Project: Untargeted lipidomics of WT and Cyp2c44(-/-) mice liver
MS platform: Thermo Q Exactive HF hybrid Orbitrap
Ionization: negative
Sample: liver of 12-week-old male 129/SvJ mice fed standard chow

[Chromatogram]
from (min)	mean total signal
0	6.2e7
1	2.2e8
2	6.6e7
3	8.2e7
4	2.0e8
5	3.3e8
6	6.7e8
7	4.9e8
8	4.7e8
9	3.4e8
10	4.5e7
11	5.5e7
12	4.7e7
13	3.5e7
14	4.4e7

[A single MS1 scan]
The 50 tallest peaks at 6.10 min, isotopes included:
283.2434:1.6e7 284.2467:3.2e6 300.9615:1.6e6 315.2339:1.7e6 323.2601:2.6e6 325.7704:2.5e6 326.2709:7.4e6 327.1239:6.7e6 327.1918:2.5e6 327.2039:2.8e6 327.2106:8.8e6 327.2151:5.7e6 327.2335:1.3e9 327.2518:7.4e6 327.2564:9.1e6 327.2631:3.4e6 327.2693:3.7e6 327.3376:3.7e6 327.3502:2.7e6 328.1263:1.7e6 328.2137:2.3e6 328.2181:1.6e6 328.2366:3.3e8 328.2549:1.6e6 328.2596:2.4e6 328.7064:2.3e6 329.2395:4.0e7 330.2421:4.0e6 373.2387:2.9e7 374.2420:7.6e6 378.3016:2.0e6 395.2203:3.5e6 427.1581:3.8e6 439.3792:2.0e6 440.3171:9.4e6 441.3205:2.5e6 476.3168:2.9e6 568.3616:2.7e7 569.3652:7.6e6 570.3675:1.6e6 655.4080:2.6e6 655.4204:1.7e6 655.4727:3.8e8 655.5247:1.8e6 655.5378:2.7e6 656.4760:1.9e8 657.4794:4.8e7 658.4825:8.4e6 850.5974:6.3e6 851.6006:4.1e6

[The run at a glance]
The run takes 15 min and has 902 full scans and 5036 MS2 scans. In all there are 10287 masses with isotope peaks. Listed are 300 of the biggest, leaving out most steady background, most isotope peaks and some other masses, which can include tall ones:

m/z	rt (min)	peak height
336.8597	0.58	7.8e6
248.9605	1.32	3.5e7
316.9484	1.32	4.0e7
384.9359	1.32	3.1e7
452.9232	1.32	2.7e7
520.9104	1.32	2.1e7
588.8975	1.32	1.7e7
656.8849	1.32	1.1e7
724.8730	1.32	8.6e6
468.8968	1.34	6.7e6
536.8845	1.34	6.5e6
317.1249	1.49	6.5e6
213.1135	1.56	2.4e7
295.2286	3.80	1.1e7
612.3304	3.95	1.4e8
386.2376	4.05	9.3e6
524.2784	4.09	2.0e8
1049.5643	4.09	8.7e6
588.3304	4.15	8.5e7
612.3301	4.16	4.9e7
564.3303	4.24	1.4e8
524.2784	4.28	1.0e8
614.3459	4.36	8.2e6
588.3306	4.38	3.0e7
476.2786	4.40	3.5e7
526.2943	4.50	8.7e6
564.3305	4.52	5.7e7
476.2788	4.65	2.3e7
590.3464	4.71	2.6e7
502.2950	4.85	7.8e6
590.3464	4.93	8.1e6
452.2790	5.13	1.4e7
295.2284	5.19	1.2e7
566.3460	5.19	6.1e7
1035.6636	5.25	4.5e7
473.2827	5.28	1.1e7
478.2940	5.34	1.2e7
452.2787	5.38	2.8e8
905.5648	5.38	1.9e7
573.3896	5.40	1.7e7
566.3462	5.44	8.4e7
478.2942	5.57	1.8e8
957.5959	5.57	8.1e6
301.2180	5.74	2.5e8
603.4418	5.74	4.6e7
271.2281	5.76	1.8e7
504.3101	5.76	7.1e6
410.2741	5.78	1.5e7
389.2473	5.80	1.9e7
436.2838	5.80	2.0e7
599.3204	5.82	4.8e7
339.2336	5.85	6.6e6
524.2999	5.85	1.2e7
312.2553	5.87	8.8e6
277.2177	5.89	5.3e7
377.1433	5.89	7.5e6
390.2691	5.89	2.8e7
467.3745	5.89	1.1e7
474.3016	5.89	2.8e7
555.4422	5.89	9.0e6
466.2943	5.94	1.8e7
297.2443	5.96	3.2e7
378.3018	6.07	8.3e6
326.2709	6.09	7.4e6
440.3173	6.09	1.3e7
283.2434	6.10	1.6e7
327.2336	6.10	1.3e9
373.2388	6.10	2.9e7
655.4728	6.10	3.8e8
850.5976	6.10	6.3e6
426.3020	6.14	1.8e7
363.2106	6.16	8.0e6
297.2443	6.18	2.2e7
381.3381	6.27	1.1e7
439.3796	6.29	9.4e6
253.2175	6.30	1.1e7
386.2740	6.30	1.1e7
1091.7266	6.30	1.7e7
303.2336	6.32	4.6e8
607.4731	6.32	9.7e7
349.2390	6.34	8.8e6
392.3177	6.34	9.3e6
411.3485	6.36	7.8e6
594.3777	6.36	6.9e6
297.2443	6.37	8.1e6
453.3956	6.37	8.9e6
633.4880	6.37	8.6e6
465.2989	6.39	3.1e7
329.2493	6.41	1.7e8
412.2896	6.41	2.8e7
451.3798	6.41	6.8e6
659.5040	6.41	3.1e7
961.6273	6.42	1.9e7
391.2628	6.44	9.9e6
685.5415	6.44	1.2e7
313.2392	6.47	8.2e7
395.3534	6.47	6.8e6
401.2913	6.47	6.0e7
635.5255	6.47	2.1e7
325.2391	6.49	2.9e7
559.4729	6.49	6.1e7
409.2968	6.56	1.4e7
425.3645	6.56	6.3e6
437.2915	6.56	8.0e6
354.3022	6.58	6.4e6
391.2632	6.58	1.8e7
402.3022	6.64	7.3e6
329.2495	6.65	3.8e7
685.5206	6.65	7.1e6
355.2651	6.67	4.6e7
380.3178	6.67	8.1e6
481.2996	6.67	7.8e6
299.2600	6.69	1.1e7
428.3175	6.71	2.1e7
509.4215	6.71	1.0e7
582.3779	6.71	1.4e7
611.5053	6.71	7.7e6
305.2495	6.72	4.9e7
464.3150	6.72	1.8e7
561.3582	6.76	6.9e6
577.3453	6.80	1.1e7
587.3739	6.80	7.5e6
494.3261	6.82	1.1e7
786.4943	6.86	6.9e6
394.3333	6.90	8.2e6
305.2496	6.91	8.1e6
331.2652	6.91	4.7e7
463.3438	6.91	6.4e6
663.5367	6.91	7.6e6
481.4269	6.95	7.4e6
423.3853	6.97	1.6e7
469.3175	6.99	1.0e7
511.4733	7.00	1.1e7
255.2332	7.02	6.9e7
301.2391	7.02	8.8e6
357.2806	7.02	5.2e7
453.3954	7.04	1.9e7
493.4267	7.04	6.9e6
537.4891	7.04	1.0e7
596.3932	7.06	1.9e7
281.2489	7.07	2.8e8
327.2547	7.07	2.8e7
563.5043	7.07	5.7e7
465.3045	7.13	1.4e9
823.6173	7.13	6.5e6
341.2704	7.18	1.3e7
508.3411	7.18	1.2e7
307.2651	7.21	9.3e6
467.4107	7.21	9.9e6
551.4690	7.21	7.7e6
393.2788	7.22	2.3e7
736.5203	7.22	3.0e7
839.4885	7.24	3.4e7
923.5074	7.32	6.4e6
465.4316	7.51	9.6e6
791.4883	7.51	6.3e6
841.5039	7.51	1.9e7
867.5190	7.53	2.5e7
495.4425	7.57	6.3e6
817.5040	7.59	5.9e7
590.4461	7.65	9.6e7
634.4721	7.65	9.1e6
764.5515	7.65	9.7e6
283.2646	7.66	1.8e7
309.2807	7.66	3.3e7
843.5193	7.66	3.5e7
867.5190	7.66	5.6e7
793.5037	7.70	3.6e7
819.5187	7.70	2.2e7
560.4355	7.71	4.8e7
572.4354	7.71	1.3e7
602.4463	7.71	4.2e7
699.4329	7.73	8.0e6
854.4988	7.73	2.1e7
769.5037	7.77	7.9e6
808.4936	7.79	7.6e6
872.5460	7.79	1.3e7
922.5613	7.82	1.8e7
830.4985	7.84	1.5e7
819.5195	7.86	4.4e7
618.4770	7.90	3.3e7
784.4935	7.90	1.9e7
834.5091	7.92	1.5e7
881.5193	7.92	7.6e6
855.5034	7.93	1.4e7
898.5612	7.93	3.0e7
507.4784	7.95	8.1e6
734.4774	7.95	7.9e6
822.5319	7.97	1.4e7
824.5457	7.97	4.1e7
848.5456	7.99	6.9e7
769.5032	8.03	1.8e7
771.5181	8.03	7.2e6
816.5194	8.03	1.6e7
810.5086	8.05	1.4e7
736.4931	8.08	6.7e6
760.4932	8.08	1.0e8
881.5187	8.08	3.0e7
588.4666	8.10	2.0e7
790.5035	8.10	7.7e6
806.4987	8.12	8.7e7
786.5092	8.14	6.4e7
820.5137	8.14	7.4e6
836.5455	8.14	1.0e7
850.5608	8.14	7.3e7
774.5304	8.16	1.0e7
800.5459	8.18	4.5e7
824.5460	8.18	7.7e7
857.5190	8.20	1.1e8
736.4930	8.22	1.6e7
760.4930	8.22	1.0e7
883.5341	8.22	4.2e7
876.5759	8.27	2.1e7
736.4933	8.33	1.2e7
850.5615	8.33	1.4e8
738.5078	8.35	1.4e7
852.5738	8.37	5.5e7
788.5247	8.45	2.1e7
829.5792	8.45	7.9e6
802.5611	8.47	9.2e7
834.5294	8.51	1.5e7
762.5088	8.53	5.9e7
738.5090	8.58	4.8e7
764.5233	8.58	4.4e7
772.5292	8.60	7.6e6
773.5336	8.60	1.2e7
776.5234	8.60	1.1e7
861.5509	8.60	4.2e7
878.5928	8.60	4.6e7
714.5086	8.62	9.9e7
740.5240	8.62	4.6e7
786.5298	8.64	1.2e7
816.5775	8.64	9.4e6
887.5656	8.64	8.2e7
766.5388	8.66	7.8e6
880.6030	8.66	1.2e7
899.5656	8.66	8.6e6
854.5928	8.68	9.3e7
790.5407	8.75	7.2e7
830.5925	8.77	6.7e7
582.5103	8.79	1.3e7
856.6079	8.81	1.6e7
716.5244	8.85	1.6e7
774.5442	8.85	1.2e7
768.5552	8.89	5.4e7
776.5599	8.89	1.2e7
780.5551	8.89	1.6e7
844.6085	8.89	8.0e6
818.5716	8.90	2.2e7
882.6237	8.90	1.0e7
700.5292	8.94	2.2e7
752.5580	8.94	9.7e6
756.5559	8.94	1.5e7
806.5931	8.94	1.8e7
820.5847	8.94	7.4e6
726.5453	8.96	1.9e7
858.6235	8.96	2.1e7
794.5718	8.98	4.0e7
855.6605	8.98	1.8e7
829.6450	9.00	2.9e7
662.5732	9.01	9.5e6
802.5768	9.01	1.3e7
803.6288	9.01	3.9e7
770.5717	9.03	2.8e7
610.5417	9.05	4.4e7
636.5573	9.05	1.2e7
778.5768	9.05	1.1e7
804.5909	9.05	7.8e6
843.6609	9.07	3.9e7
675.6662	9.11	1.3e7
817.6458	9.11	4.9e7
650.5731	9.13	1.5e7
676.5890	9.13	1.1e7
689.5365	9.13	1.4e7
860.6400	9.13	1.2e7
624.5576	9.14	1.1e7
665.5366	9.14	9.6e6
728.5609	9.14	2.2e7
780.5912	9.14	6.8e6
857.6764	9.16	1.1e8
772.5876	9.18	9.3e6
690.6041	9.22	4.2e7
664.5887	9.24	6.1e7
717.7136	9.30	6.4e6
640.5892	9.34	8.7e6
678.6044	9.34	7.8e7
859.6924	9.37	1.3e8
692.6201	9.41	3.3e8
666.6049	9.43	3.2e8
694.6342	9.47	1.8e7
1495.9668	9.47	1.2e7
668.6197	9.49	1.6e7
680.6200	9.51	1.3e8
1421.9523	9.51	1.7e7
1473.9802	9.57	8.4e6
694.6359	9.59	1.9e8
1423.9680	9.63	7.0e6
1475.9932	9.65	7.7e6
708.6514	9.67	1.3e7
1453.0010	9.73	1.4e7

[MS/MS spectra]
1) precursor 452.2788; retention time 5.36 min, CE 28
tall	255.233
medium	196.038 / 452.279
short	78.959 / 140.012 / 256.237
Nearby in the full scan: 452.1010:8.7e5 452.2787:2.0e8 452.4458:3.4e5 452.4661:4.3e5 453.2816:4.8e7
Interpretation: Lipid: LPE 16:0 (C21H44NO7P, [M-H]-).
Peak formulas, by exact mass: 196.038 C5H11NO5P-; 255.233 C16H31O2-; 452.279 C21H43NO7P- precursor

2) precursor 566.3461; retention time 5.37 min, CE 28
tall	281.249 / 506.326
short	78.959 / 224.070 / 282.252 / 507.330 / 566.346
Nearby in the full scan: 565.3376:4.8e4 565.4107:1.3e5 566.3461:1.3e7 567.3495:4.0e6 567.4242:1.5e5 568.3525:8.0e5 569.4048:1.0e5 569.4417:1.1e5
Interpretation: LPC 18:1, C26H52NO7P, [M+HCOO]-; lysophosphatidylcholine by its class-specific fragments.
Peak formulas, by exact mass: 224.070 C7H15NO5P-; 281.249 C18H33O2-; 506.326 C25H49NO7P- loss of C2H4O2; 566.346 C27H53NO9P- precursor

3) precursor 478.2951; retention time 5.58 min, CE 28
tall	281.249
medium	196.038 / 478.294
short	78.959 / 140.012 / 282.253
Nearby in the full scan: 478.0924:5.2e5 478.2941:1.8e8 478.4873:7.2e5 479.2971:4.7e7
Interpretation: Fragments are those of a lysophosphatidylethanolamine. Mass fits LPE 18:1, C23H46NO7P, as [M-H]-.
Peak formulas, by exact mass: 196.038 C5H11NO5P-; 281.249 C18H33O2-; 478.294 C23H45NO7P- precursor

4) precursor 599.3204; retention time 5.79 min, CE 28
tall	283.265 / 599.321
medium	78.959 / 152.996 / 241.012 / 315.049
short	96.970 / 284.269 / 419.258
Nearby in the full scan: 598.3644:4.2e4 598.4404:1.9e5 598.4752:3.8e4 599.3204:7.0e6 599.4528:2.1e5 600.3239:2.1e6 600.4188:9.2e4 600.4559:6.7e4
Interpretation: Lipid: LPI 18:0 (C27H53O12P, [M-H]-).
Peak formulas, by exact mass: 78.959 O3P-; 152.996 C3H6O5P-; 241.012 C6H10O8P-; 283.265 C18H35O2-; 315.049 C9H16O10P-; 419.258 C21H40O6P-; 599.321 C27H52O12P- precursor

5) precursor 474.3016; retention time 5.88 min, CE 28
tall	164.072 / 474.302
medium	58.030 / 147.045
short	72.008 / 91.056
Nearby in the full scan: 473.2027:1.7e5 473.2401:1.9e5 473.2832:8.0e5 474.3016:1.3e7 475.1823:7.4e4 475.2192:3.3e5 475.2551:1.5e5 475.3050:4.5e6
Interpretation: Likely the lipid FA 22:6 amide of phenylalanine (C31H41NO3, [M-H]-).
Peak formulas, by exact mass: 58.030 C2H4NO-; 91.056 C7H7-; 147.045 C9H7O2-; 164.072 C9H10NO2-; 474.302 C31H40NO3- precursor

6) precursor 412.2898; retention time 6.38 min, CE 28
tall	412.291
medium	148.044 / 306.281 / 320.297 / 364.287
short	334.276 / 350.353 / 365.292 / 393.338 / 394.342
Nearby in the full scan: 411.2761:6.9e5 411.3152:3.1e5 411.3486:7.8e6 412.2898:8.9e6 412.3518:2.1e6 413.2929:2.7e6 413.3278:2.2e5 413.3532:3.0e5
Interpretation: A weak lead: FA 18:1 amide of methionine, C23H43NO3S, [M-H]-.
Peak formulas, by exact mass: 148.044 C5H10NO2S-; 306.281 C20H36NO-; 320.297 C21H38NO- loss of C2H4O2S; 334.276 C21H36NO2- loss of C2H6OS; 364.287 C22H38NO3- loss of CH4S; 412.291 C23H42NO3S- precursor

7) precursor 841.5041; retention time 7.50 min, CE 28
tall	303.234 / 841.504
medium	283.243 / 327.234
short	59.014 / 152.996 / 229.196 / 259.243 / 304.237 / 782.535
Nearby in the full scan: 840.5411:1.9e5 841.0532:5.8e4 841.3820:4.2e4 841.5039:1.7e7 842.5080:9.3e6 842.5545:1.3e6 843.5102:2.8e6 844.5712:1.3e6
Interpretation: The fragments point to phosphatidylglycerol (or its isomer BMP): PG 20:4_22:6, C48H75O10P, [M-H]-.
Peak formulas, by exact mass: 59.014 C2H3O2-; 152.996 C3H6O5P-; 259.243 C19H31-; 283.243 C21H31-; 303.234 C20H31O2-; 327.234 C22H31O2-; 841.504 C48H74O10P- precursor

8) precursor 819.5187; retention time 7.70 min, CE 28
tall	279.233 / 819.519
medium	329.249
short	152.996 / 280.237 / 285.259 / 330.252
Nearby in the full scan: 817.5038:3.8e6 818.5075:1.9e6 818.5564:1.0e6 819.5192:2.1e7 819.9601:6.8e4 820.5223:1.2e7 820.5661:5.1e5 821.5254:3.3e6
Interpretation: phosphatidylglycerol (or its isomer BMP); PG 18:2_22:5; C46H77O10P; [M-H]-. Double-bond positions are not determined.
Peak formulas, by exact mass: 152.996 C3H6O5P-; 279.233 C18H31O2-; 329.249 C22H33O2-; 819.519 C46H76O10P- precursor

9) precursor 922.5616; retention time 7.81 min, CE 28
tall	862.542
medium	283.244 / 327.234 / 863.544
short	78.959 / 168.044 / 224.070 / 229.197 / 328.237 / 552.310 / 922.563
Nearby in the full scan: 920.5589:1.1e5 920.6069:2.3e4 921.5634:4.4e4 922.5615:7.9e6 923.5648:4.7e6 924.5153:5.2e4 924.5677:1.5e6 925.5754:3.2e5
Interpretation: Fragments are those of a phosphatidylcholine. Mass fits PC 22:6_22:6, C52H80NO8P, as [M+HCOO]-. Chain lengths come from the fragments; sn-positions and double-bond positions are open.
Peak formulas, by exact mass: 78.959 O3P-; 168.044 C4H11NO4P-; 224.070 C7H15NO5P-; 283.244 C21H31-; 327.234 C22H31O2-; 862.542 C51H77NO8P- loss of C2H4O2; 922.563 C53H81NO10P- precursor

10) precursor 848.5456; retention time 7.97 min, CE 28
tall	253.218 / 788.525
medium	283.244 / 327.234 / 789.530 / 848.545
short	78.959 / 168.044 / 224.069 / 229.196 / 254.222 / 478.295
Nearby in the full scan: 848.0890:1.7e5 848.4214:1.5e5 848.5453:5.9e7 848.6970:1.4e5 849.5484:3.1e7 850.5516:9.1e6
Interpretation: Level 3: PC 16:1_22:6 | C46H78NO8P | [M+HCOO]-. Double-bond positions are not determined.
Peak formulas, by exact mass: 78.959 O3P-; 168.044 C4H11NO4P-; 224.069 C7H15NO5P-; 253.218 C16H29O2-; 283.244 C21H31-; 327.234 C22H31O2-; 788.525 C45H75NO8P- loss of C2H4O2; 848.545 C47H79NO10P- precursor

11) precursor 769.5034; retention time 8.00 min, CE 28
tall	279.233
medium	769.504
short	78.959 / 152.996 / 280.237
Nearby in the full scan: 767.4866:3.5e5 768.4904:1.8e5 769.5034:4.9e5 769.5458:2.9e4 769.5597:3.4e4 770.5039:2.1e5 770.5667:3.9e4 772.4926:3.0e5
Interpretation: phosphatidylglycerol (or its isomer BMP); PG 18:2_18:2; C42H75O10P; [M-H]-.
Peak formulas, by exact mass: 152.996 C3H6O5P-; 279.233 C18H31O2-; 769.504 C42H74O10P- precursor

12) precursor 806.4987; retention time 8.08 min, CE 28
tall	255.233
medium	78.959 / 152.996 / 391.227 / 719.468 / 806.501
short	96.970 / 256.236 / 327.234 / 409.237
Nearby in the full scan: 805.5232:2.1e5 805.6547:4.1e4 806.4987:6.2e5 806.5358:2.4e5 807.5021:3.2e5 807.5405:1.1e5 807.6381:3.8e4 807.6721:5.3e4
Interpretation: PS 16:0_22:6, C44H74NO10P, [M-H]-; phosphatidylserine by its class-specific fragments.
Peak formulas, by exact mass: 78.959 O3P-; 152.996 C3H6O5P-; 255.233 C16H31O2-; 327.234 C22H31O2-; 391.227 C19H36O6P-; 409.237 C19H38O7P-; 719.468 C41H68O8P- loss of C3H5NO2; 806.501 C44H73NO10P- precursor

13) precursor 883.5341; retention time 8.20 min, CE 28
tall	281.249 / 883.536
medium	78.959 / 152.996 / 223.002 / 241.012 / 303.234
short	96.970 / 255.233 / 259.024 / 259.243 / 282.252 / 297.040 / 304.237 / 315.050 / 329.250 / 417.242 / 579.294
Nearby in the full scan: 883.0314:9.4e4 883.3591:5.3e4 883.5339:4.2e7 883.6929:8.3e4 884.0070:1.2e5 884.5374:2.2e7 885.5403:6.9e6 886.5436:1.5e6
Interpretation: [M-H]- of PI 18:1_20:4, C47H81O13P (rule-based lipid annotation).
Peak formulas, by exact mass: 78.959 O3P-; 96.970 H2O4P-; 152.996 C3H6O5P-; 223.002 C6H8O7P-; 241.012 C6H10O8P-; 255.233 C16H31O2-; 259.024 C6H12O9P-; 259.243 C19H31-; 281.249 C18H33O2-; 303.234 C20H31O2-; 329.250 C22H33O2-; 417.242 C21H38O6P-; 579.294 C27H48O11P-; 883.536 C47H80O13P- precursor

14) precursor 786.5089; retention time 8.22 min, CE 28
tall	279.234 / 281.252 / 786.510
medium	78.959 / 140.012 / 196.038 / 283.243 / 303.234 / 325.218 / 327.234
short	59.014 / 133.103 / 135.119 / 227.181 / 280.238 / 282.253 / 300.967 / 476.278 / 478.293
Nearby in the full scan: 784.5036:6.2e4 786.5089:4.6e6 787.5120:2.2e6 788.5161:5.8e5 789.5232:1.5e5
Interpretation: Lipid: PE 40:8 (C45H74NO8P, [M-H]-).
Peak formulas, by exact mass: 59.014 C2H3O2-; 78.959 O3P-; 135.119 C10H15-; 140.012 C2H7NO4P-; 196.038 C5H11NO5P-; 227.181 C17H23-; 279.234 C18H31O2-; 283.243 C21H31-; 303.234 C20H31O2-; 325.218 C22H29O2-; 327.234 C22H31O2-; 476.278 C23H43NO7P-; 478.293 C23H45NO7P-; 786.510 C45H73NO8P- precursor

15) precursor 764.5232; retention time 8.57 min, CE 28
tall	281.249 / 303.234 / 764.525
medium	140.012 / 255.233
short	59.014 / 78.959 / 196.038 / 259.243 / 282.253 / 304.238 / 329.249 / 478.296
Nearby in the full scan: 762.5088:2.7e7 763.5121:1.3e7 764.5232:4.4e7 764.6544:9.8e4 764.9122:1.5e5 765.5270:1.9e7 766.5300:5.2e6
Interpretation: PE 18:1_20:4, C43H76NO8P, [M-H]-; phosphatidylethanolamine by its class-specific fragments.
Peak formulas, by exact mass: 59.014 C2H3O2-; 78.959 O3P-; 140.012 C2H7NO4P-; 196.038 C5H11NO5P-; 255.233 C16H31O2-; 259.243 C19H31-; 281.249 C18H33O2-; 303.234 C20H31O2-; 329.249 C22H33O2-; 478.296 C23H45NO7P-; 764.525 C43H75NO8P- precursor

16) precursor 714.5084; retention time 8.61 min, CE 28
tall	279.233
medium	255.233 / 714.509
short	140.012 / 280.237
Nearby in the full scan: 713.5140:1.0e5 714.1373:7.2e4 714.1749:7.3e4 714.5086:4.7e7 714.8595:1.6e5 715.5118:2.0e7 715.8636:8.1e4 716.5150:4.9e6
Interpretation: Lipid: PE 16:0_18:2 (C39H74NO8P, [M-H]-).
Peak formulas, by exact mass: 255.233 C16H31O2-; 279.233 C18H31O2-; 714.509 C39H73NO8P- precursor

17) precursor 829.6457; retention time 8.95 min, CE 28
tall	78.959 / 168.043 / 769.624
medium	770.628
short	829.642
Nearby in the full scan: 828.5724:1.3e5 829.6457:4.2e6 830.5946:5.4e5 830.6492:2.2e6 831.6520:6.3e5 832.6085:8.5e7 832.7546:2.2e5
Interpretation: sphingomyelin; SM 40:2;O2; C45H89N2O6P; [M+HCOO]-.
Peak formulas, by exact mass: 78.959 O3P-; 168.043 C4H11NO4P-; 769.624 C44H86N2O6P- loss of C2H4O2; 829.642 C46H90N2O8P- precursor

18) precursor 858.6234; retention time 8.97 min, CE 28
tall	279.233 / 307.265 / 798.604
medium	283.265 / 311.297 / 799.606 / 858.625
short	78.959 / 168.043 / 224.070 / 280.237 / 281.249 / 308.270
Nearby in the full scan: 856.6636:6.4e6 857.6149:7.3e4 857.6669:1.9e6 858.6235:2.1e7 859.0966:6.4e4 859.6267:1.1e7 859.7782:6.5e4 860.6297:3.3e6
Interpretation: PC 38:2, C46H88NO8P, [M+HCOO]-; phosphatidylcholine by its class-specific fragments.
Peak formulas, by exact mass: 78.959 O3P-; 168.043 C4H11NO4P-; 224.070 C7H15NO5P-; 279.233 C18H31O2-; 283.265 C18H35O2-; 307.265 C20H35O2-; 311.297 C20H39O2-; 798.604 C45H85NO8P- loss of C2H4O2; 858.625 C47H89NO10P- precursor

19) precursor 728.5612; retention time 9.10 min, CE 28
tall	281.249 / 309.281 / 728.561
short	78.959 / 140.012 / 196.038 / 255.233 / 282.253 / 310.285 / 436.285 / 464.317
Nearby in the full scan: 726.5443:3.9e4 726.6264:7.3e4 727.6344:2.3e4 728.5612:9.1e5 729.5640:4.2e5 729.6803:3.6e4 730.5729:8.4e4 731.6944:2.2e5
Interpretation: [M-H]- of PE O-36:2, C41H80NO7P.
Peak formulas, by exact mass: 78.959 O3P-; 140.012 C2H7NO4P-; 255.233 C16H31O2-; 281.249 C18H33O2-; 309.281 C20H37O2-; 436.285 C21H43NO6P-; 728.561 C41H79NO7P- precursor

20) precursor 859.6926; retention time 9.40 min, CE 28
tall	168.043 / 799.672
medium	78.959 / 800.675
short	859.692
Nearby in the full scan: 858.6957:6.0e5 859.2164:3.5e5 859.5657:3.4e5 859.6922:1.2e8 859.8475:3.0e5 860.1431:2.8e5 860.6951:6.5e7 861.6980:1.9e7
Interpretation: Level 3: SM 42:1;O2 | C47H95N2O6P | [M+HCOO]-.
Peak formulas, by exact mass: 78.959 O3P-; 168.043 C4H11NO4P-; 799.672 C46H92N2O6P- loss of C2H4O2; 859.692 C48H96N2O8P- precursor

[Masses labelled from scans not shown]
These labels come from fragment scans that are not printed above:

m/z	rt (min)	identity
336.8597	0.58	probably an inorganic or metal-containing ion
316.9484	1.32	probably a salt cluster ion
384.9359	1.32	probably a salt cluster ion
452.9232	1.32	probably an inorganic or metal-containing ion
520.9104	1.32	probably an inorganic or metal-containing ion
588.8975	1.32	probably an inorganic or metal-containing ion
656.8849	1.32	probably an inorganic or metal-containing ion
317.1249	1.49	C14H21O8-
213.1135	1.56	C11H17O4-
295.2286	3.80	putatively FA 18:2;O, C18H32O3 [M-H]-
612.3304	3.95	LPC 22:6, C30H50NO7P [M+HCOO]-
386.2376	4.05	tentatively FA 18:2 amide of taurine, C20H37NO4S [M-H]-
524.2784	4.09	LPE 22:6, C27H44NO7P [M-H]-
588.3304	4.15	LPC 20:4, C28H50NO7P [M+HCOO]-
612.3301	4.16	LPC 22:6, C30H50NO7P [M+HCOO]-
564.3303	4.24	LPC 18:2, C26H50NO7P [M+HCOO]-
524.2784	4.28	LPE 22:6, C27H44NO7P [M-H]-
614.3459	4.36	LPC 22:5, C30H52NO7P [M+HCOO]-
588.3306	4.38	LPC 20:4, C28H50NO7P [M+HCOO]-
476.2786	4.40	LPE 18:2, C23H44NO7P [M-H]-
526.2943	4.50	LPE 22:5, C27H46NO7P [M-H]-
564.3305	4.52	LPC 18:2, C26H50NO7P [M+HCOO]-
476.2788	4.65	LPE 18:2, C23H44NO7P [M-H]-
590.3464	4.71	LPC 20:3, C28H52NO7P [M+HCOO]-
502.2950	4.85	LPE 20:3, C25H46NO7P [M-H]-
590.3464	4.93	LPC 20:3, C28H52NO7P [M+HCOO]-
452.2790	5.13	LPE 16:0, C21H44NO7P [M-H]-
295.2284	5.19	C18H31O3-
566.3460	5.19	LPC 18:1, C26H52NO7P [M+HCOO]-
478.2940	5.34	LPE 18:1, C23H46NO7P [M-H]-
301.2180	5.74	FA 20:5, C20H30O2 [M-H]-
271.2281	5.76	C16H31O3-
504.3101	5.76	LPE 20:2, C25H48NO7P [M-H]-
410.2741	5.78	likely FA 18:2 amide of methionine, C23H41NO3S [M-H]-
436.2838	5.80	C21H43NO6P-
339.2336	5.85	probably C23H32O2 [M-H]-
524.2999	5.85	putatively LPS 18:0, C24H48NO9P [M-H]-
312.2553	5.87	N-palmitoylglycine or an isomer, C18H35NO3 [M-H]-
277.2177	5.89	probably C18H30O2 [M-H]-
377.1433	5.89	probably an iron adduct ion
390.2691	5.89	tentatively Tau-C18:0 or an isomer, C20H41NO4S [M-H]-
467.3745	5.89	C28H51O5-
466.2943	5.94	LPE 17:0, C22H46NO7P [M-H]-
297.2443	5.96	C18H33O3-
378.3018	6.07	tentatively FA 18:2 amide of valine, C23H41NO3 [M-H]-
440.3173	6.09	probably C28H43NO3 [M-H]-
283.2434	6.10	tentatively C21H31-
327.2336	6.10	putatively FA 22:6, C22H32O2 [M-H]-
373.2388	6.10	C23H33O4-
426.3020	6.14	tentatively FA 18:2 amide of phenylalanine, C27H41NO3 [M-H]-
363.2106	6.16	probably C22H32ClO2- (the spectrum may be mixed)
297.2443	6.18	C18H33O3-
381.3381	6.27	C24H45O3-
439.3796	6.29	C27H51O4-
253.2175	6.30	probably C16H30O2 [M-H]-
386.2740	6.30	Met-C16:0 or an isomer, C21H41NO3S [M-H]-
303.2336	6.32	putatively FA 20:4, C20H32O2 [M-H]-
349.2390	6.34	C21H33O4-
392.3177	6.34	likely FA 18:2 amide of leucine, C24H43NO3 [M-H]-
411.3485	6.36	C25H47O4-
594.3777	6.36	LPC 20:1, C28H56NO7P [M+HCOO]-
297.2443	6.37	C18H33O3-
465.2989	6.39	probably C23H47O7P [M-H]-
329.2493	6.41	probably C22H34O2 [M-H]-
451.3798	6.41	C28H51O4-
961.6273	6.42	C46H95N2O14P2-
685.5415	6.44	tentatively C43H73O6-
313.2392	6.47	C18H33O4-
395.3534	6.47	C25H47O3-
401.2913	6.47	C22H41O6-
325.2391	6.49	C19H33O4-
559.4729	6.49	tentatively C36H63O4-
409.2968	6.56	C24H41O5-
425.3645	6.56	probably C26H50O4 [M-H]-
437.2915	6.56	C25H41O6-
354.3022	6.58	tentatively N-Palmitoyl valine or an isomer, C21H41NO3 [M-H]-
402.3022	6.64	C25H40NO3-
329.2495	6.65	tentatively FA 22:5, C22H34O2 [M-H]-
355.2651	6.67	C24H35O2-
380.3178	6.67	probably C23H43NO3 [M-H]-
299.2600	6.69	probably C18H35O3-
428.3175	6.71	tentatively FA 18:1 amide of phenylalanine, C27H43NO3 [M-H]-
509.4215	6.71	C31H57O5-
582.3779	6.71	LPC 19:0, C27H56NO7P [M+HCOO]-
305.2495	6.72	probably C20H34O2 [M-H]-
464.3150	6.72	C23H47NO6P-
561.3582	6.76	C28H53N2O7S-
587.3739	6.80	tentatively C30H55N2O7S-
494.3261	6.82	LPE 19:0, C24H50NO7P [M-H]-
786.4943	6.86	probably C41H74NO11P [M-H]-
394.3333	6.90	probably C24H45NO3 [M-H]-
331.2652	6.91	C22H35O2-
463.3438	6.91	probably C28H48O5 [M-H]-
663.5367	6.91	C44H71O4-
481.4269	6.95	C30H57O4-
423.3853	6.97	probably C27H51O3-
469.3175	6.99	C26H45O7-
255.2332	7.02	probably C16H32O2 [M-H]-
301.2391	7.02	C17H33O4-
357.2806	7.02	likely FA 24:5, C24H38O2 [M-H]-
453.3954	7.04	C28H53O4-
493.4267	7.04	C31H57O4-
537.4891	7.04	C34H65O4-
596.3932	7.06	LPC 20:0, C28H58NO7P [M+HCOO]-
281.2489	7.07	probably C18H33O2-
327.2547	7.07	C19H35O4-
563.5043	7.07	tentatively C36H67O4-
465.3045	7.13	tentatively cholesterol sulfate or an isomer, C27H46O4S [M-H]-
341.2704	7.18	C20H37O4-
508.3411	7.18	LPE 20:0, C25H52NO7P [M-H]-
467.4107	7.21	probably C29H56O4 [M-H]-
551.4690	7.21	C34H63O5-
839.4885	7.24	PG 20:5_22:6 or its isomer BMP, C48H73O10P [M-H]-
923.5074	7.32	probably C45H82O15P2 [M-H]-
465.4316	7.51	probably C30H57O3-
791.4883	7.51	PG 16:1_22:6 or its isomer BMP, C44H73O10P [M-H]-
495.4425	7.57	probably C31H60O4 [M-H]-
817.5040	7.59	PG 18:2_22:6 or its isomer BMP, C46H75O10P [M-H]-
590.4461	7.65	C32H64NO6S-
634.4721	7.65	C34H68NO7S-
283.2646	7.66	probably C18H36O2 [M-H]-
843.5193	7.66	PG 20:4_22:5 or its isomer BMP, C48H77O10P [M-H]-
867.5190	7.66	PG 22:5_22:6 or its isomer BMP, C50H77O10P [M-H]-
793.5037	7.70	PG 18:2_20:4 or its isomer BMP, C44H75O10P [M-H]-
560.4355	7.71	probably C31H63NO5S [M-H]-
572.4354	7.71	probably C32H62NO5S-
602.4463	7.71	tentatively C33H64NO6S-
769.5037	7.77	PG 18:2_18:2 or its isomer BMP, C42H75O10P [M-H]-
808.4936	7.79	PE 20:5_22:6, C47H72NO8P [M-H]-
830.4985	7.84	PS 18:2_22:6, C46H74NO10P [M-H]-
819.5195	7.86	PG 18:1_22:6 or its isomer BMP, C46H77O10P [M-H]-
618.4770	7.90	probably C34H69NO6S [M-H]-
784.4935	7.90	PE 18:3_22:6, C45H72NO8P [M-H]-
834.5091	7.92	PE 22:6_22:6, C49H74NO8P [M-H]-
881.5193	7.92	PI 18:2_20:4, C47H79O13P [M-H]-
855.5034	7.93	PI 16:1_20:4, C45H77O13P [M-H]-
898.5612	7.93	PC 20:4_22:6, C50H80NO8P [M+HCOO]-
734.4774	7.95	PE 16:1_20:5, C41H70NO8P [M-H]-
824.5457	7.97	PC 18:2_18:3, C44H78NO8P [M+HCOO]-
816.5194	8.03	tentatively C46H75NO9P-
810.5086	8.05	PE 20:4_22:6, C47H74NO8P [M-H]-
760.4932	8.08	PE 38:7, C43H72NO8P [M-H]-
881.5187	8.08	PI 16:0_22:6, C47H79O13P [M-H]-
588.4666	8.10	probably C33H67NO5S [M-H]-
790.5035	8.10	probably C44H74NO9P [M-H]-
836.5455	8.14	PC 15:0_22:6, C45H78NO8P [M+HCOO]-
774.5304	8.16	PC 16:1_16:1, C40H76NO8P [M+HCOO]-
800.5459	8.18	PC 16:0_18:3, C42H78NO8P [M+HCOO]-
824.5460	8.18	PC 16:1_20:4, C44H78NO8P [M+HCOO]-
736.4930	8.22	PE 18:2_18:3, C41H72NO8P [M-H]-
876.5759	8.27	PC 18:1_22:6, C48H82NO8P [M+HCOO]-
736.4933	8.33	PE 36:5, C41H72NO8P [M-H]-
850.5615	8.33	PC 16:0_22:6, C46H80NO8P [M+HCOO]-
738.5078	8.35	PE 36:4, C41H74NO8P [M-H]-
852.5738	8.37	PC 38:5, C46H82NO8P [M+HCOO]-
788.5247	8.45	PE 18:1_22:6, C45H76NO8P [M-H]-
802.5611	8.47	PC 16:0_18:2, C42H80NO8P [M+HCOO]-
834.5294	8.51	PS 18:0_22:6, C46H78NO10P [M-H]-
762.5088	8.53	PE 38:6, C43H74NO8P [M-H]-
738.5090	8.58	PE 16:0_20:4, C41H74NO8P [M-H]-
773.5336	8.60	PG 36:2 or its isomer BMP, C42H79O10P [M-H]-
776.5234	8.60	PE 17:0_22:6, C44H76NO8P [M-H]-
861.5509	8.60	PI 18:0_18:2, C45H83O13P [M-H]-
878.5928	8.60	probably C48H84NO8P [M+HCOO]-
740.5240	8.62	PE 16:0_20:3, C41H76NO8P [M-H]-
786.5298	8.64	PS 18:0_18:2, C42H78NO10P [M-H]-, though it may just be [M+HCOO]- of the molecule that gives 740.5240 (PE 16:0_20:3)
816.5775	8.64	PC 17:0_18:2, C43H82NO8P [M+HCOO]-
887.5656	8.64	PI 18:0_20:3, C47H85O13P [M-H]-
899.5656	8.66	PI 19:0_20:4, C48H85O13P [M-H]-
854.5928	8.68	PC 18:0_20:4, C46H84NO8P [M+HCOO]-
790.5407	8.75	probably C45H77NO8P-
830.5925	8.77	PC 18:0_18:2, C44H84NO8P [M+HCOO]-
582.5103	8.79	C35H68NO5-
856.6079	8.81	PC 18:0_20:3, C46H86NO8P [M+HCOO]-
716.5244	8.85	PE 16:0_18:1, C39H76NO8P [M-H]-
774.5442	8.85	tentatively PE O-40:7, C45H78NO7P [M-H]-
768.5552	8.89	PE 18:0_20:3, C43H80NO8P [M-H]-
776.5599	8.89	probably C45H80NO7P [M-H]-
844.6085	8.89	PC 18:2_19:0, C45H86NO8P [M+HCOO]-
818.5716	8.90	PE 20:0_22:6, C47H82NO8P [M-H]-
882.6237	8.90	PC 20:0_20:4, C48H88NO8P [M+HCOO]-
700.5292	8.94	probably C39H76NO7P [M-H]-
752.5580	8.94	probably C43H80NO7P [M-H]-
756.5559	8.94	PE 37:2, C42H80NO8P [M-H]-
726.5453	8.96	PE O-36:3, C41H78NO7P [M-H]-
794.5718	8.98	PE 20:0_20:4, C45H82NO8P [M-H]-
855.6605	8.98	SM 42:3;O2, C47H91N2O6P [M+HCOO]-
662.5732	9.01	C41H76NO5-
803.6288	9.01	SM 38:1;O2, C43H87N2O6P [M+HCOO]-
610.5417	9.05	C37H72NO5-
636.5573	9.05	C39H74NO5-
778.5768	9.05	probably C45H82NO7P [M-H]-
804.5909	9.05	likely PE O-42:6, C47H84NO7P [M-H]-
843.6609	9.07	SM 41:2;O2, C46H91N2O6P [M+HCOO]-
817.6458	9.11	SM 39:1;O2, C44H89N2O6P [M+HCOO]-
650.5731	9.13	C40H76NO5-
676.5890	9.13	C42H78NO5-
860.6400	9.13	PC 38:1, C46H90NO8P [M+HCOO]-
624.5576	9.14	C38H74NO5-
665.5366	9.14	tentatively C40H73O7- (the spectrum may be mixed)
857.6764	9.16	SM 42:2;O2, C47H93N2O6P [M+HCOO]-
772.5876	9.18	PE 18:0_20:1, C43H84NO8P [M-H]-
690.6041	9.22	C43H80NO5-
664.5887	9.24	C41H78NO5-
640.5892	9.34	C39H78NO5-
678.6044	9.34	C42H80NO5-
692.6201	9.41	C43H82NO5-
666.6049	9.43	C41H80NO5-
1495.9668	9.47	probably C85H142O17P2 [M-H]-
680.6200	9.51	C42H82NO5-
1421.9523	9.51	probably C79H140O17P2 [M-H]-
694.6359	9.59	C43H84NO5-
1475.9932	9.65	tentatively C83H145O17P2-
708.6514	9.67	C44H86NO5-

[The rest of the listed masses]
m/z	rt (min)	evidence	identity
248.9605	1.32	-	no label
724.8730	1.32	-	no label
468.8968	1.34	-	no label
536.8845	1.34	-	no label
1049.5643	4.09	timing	probably [2M-H]- of the molecule that gives 524.2784 (LPE 22:6)
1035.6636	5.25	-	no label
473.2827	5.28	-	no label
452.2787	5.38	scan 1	LPE 16:0, C21H44NO7P [M-H]-
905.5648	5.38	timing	probably [2M-H]- of the molecule that gives 452.2787 (LPE 16:0)
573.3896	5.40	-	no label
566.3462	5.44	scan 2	LPC 18:1, C26H52NO7P [M+HCOO]-
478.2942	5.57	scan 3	LPE 18:1, C23H46NO7P [M-H]-
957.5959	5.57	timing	probably [2M-H]- of the molecule that gives 478.2942 (LPE 18:1)
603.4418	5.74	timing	probably [2M-H]- of the molecule that gives 301.2180 (FA 20:5)
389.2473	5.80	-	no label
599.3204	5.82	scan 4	LPI 18:0, C27H53O12P [M-H]-
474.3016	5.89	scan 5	likely FA 22:6 amide of phenylalanine, C31H41NO3 [M-H]-
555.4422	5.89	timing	probably [2M-H]- of the molecule that gives 277.2177 (C18H30O2)
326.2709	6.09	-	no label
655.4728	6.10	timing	probably [2M-H]- of the molecule that gives 327.2336 (putatively FA 22:6)
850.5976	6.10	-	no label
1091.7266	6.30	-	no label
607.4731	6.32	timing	probably [2M-H]- of the molecule that gives 303.2336 (putatively FA 20:4)
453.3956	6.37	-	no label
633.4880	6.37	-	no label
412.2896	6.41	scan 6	tentatively FA 18:1 amide of methionine, C23H43NO3S [M-H]-
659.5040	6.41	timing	probably [2M-H]- of the molecule that gives 329.2493 (C22H34O2)
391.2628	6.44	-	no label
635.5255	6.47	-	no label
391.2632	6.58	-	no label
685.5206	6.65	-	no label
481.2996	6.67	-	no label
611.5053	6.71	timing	probably [2M-H]- of the molecule that gives 305.2495 (C20H34O2)
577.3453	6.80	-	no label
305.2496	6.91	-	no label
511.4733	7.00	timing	probably [2M-H]- of the molecule that gives 255.2332 (C16H32O2)
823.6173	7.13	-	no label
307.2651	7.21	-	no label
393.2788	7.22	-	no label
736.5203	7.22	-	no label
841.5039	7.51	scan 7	PG 20:4_22:6 or its isomer BMP, C48H75O10P [M-H]-
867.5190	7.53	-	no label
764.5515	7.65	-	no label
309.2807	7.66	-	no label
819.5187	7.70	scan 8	PG 18:2_22:5 or its isomer BMP, C46H77O10P [M-H]-
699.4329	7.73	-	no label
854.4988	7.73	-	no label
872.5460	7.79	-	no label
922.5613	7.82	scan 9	PC 22:6_22:6, C52H80NO8P [M+HCOO]-
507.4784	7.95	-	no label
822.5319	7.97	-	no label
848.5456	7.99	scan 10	PC 16:1_22:6, C46H78NO8P [M+HCOO]-
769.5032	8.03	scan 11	PG 18:2_18:2 or its isomer BMP, C42H75O10P [M-H]-
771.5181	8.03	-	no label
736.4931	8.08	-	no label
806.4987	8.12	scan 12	PS 16:0_22:6, C44H74NO10P [M-H]-
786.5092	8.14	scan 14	PE 40:8, C45H74NO8P [M-H]-
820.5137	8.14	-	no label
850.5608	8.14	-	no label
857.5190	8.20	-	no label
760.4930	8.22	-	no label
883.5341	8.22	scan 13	PI 18:1_20:4, C47H81O13P [M-H]-
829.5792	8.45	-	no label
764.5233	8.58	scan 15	PE 18:1_20:4, C43H76NO8P [M-H]-
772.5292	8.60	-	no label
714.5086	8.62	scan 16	PE 16:0_18:2, C39H74NO8P [M-H]-
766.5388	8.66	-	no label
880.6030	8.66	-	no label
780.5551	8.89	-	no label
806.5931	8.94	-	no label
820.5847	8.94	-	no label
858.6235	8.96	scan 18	PC 38:2, C46H88NO8P [M+HCOO]-
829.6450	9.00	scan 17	SM 40:2;O2, C45H89N2O6P [M+HCOO]-
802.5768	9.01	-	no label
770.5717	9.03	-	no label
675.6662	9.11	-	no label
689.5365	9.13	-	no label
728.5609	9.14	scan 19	PE O-36:2, C41H80NO7P [M-H]-
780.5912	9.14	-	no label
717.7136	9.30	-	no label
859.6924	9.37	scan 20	SM 42:1;O2, C47H95N2O6P [M+HCOO]-
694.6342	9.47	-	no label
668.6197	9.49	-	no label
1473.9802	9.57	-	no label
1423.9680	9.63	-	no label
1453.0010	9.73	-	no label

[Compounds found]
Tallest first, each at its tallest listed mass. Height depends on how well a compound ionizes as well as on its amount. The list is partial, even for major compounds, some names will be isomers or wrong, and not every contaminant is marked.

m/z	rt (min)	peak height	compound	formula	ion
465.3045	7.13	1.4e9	tentatively cholesterol sulfate or an isomer	C27H46O4S	[M-H]-
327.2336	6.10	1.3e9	putatively FA 22:6	C22H32O2	[M-H]-
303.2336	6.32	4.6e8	putatively FA 20:4	C20H32O2	[M-H]-
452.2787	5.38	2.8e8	LPE 16:0	C21H44NO7P	[M-H]-
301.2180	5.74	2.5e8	FA 20:5	C20H30O2	[M-H]-
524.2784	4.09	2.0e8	LPE 22:6	C27H44NO7P	[M-H]-
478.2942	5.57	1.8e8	LPE 18:1	C23H46NO7P	[M-H]-
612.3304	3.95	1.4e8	LPC 22:6	C30H50NO7P	[M+HCOO]-
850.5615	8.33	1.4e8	PC 16:0_22:6	C46H80NO8P	[M+HCOO]-
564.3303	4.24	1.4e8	LPC 18:2	C26H50NO7P	[M+HCOO]-
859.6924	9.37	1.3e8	SM 42:1;O2	C47H95N2O6P	[M+HCOO]-
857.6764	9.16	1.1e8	SM 42:2;O2	C47H93N2O6P	[M+HCOO]-
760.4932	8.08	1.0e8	PE 38:7	C43H72NO8P	[M-H]-
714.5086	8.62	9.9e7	PE 16:0_18:2	C39H74NO8P	[M-H]-
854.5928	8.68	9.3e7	PC 18:0_20:4	C46H84NO8P	[M+HCOO]-
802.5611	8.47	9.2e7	PC 16:0_18:2	C42H80NO8P	[M+HCOO]-
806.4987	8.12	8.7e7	PS 16:0_22:6	C44H74NO10P	[M-H]-
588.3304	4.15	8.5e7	LPC 20:4	C28H50NO7P	[M+HCOO]-
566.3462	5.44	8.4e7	LPC 18:1	C26H52NO7P	[M+HCOO]-
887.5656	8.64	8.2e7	PI 18:0_20:3	C47H85O13P	[M-H]-
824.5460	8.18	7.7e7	PC 16:1_20:4	C44H78NO8P	[M+HCOO]-
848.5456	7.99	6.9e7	PC 16:1_22:6	C46H78NO8P	[M+HCOO]-
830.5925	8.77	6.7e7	PC 18:0_18:2	C44H84NO8P	[M+HCOO]-
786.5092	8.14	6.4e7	PE 40:8	C45H74NO8P	[M-H]-
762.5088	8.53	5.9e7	PE 38:6	C43H74NO8P	[M-H]-
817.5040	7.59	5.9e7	PG 18:2_22:6 or its isomer BMP	C46H75O10P	[M-H]-
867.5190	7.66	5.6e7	PG 22:5_22:6 or its isomer BMP	C50H77O10P	[M-H]-
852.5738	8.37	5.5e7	PC 38:5	C46H82NO8P	[M+HCOO]-
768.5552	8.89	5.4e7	PE 18:0_20:3	C43H80NO8P	[M-H]-
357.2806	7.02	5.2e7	likely FA 24:5	C24H38O2	[M-H]-
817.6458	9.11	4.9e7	SM 39:1;O2	C44H89N2O6P	[M+HCOO]-
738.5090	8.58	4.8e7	PE 16:0_20:4	C41H74NO8P	[M-H]-
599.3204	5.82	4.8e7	LPI 18:0	C27H53O12P	[M-H]-
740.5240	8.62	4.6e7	PE 16:0_20:3	C41H76NO8P	[M-H]-
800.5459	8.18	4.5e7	PC 16:0_18:3	C42H78NO8P	[M+HCOO]-
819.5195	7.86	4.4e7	PG 18:1_22:6 or its isomer BMP	C46H77O10P	[M-H]-
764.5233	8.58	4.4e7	PE 18:1_20:4	C43H76NO8P	[M-H]-
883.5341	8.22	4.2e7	PI 18:1_20:4	C47H81O13P	[M-H]-
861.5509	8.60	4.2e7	PI 18:0_18:2	C45H83O13P	[M-H]-
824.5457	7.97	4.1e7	PC 18:2_18:3	C44H78NO8P	[M+HCOO]-
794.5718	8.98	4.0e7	PE 20:0_20:4	C45H82NO8P	[M-H]-
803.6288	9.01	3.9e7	SM 38:1;O2	C43H87N2O6P	[M+HCOO]-
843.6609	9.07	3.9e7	SM 41:2;O2	C46H91N2O6P	[M+HCOO]-
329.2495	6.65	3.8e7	tentatively FA 22:5	C22H34O2	[M-H]-
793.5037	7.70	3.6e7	PG 18:2_20:4 or its isomer BMP	C44H75O10P	[M-H]-
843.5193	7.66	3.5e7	PG 20:4_22:5 or its isomer BMP	C48H77O10P	[M-H]-
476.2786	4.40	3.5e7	LPE 18:2	C23H44NO7P	[M-H]-
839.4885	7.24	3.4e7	PG 20:5_22:6 or its isomer BMP	C48H73O10P	[M-H]-
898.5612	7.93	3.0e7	PC 20:4_22:6	C50H80NO8P	[M+HCOO]-
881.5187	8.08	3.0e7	PI 16:0_22:6	C47H79O13P	[M-H]-
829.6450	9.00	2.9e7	SM 40:2;O2	C45H89N2O6P	[M+HCOO]-
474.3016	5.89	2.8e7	likely FA 22:6 amide of phenylalanine	C31H41NO3	[M-H]-
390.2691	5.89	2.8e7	tentatively Tau-C18:0 or an isomer	C20H41NO4S	[M-H]-
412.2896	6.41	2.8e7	tentatively FA 18:1 amide of methionine	C23H43NO3S	[M-H]-
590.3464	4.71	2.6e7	LPC 20:3	C28H52NO7P	[M+HCOO]-
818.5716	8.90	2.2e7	PE 20:0_22:6	C47H82NO8P	[M-H]-
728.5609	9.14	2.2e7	PE O-36:2	C41H80NO7P	[M-H]-
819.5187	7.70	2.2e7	PG 18:2_22:5 or its isomer BMP	C46H77O10P	[M-H]-
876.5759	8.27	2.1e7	PC 18:1_22:6	C48H82NO8P	[M+HCOO]-
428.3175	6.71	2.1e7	tentatively FA 18:1 amide of phenylalanine	C27H43NO3	[M-H]-
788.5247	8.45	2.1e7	PE 18:1_22:6	C45H76NO8P	[M-H]-
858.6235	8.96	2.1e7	PC 38:2	C46H88NO8P	[M+HCOO]-
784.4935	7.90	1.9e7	PE 18:3_22:6	C45H72NO8P	[M-H]-
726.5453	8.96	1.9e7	PE O-36:3	C41H78NO7P	[M-H]-
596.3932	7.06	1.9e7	LPC 20:0	C28H58NO7P	[M+HCOO]-
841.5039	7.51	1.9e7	PG 20:4_22:6 or its isomer BMP	C48H75O10P	[M-H]-
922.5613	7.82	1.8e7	PC 22:6_22:6	C52H80NO8P	[M+HCOO]-
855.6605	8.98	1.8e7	SM 42:3;O2	C47H91N2O6P	[M+HCOO]-
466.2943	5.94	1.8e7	LPE 17:0	C22H46NO7P	[M-H]-
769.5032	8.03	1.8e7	PG 18:2_18:2 or its isomer BMP	C42H75O10P	[M-H]-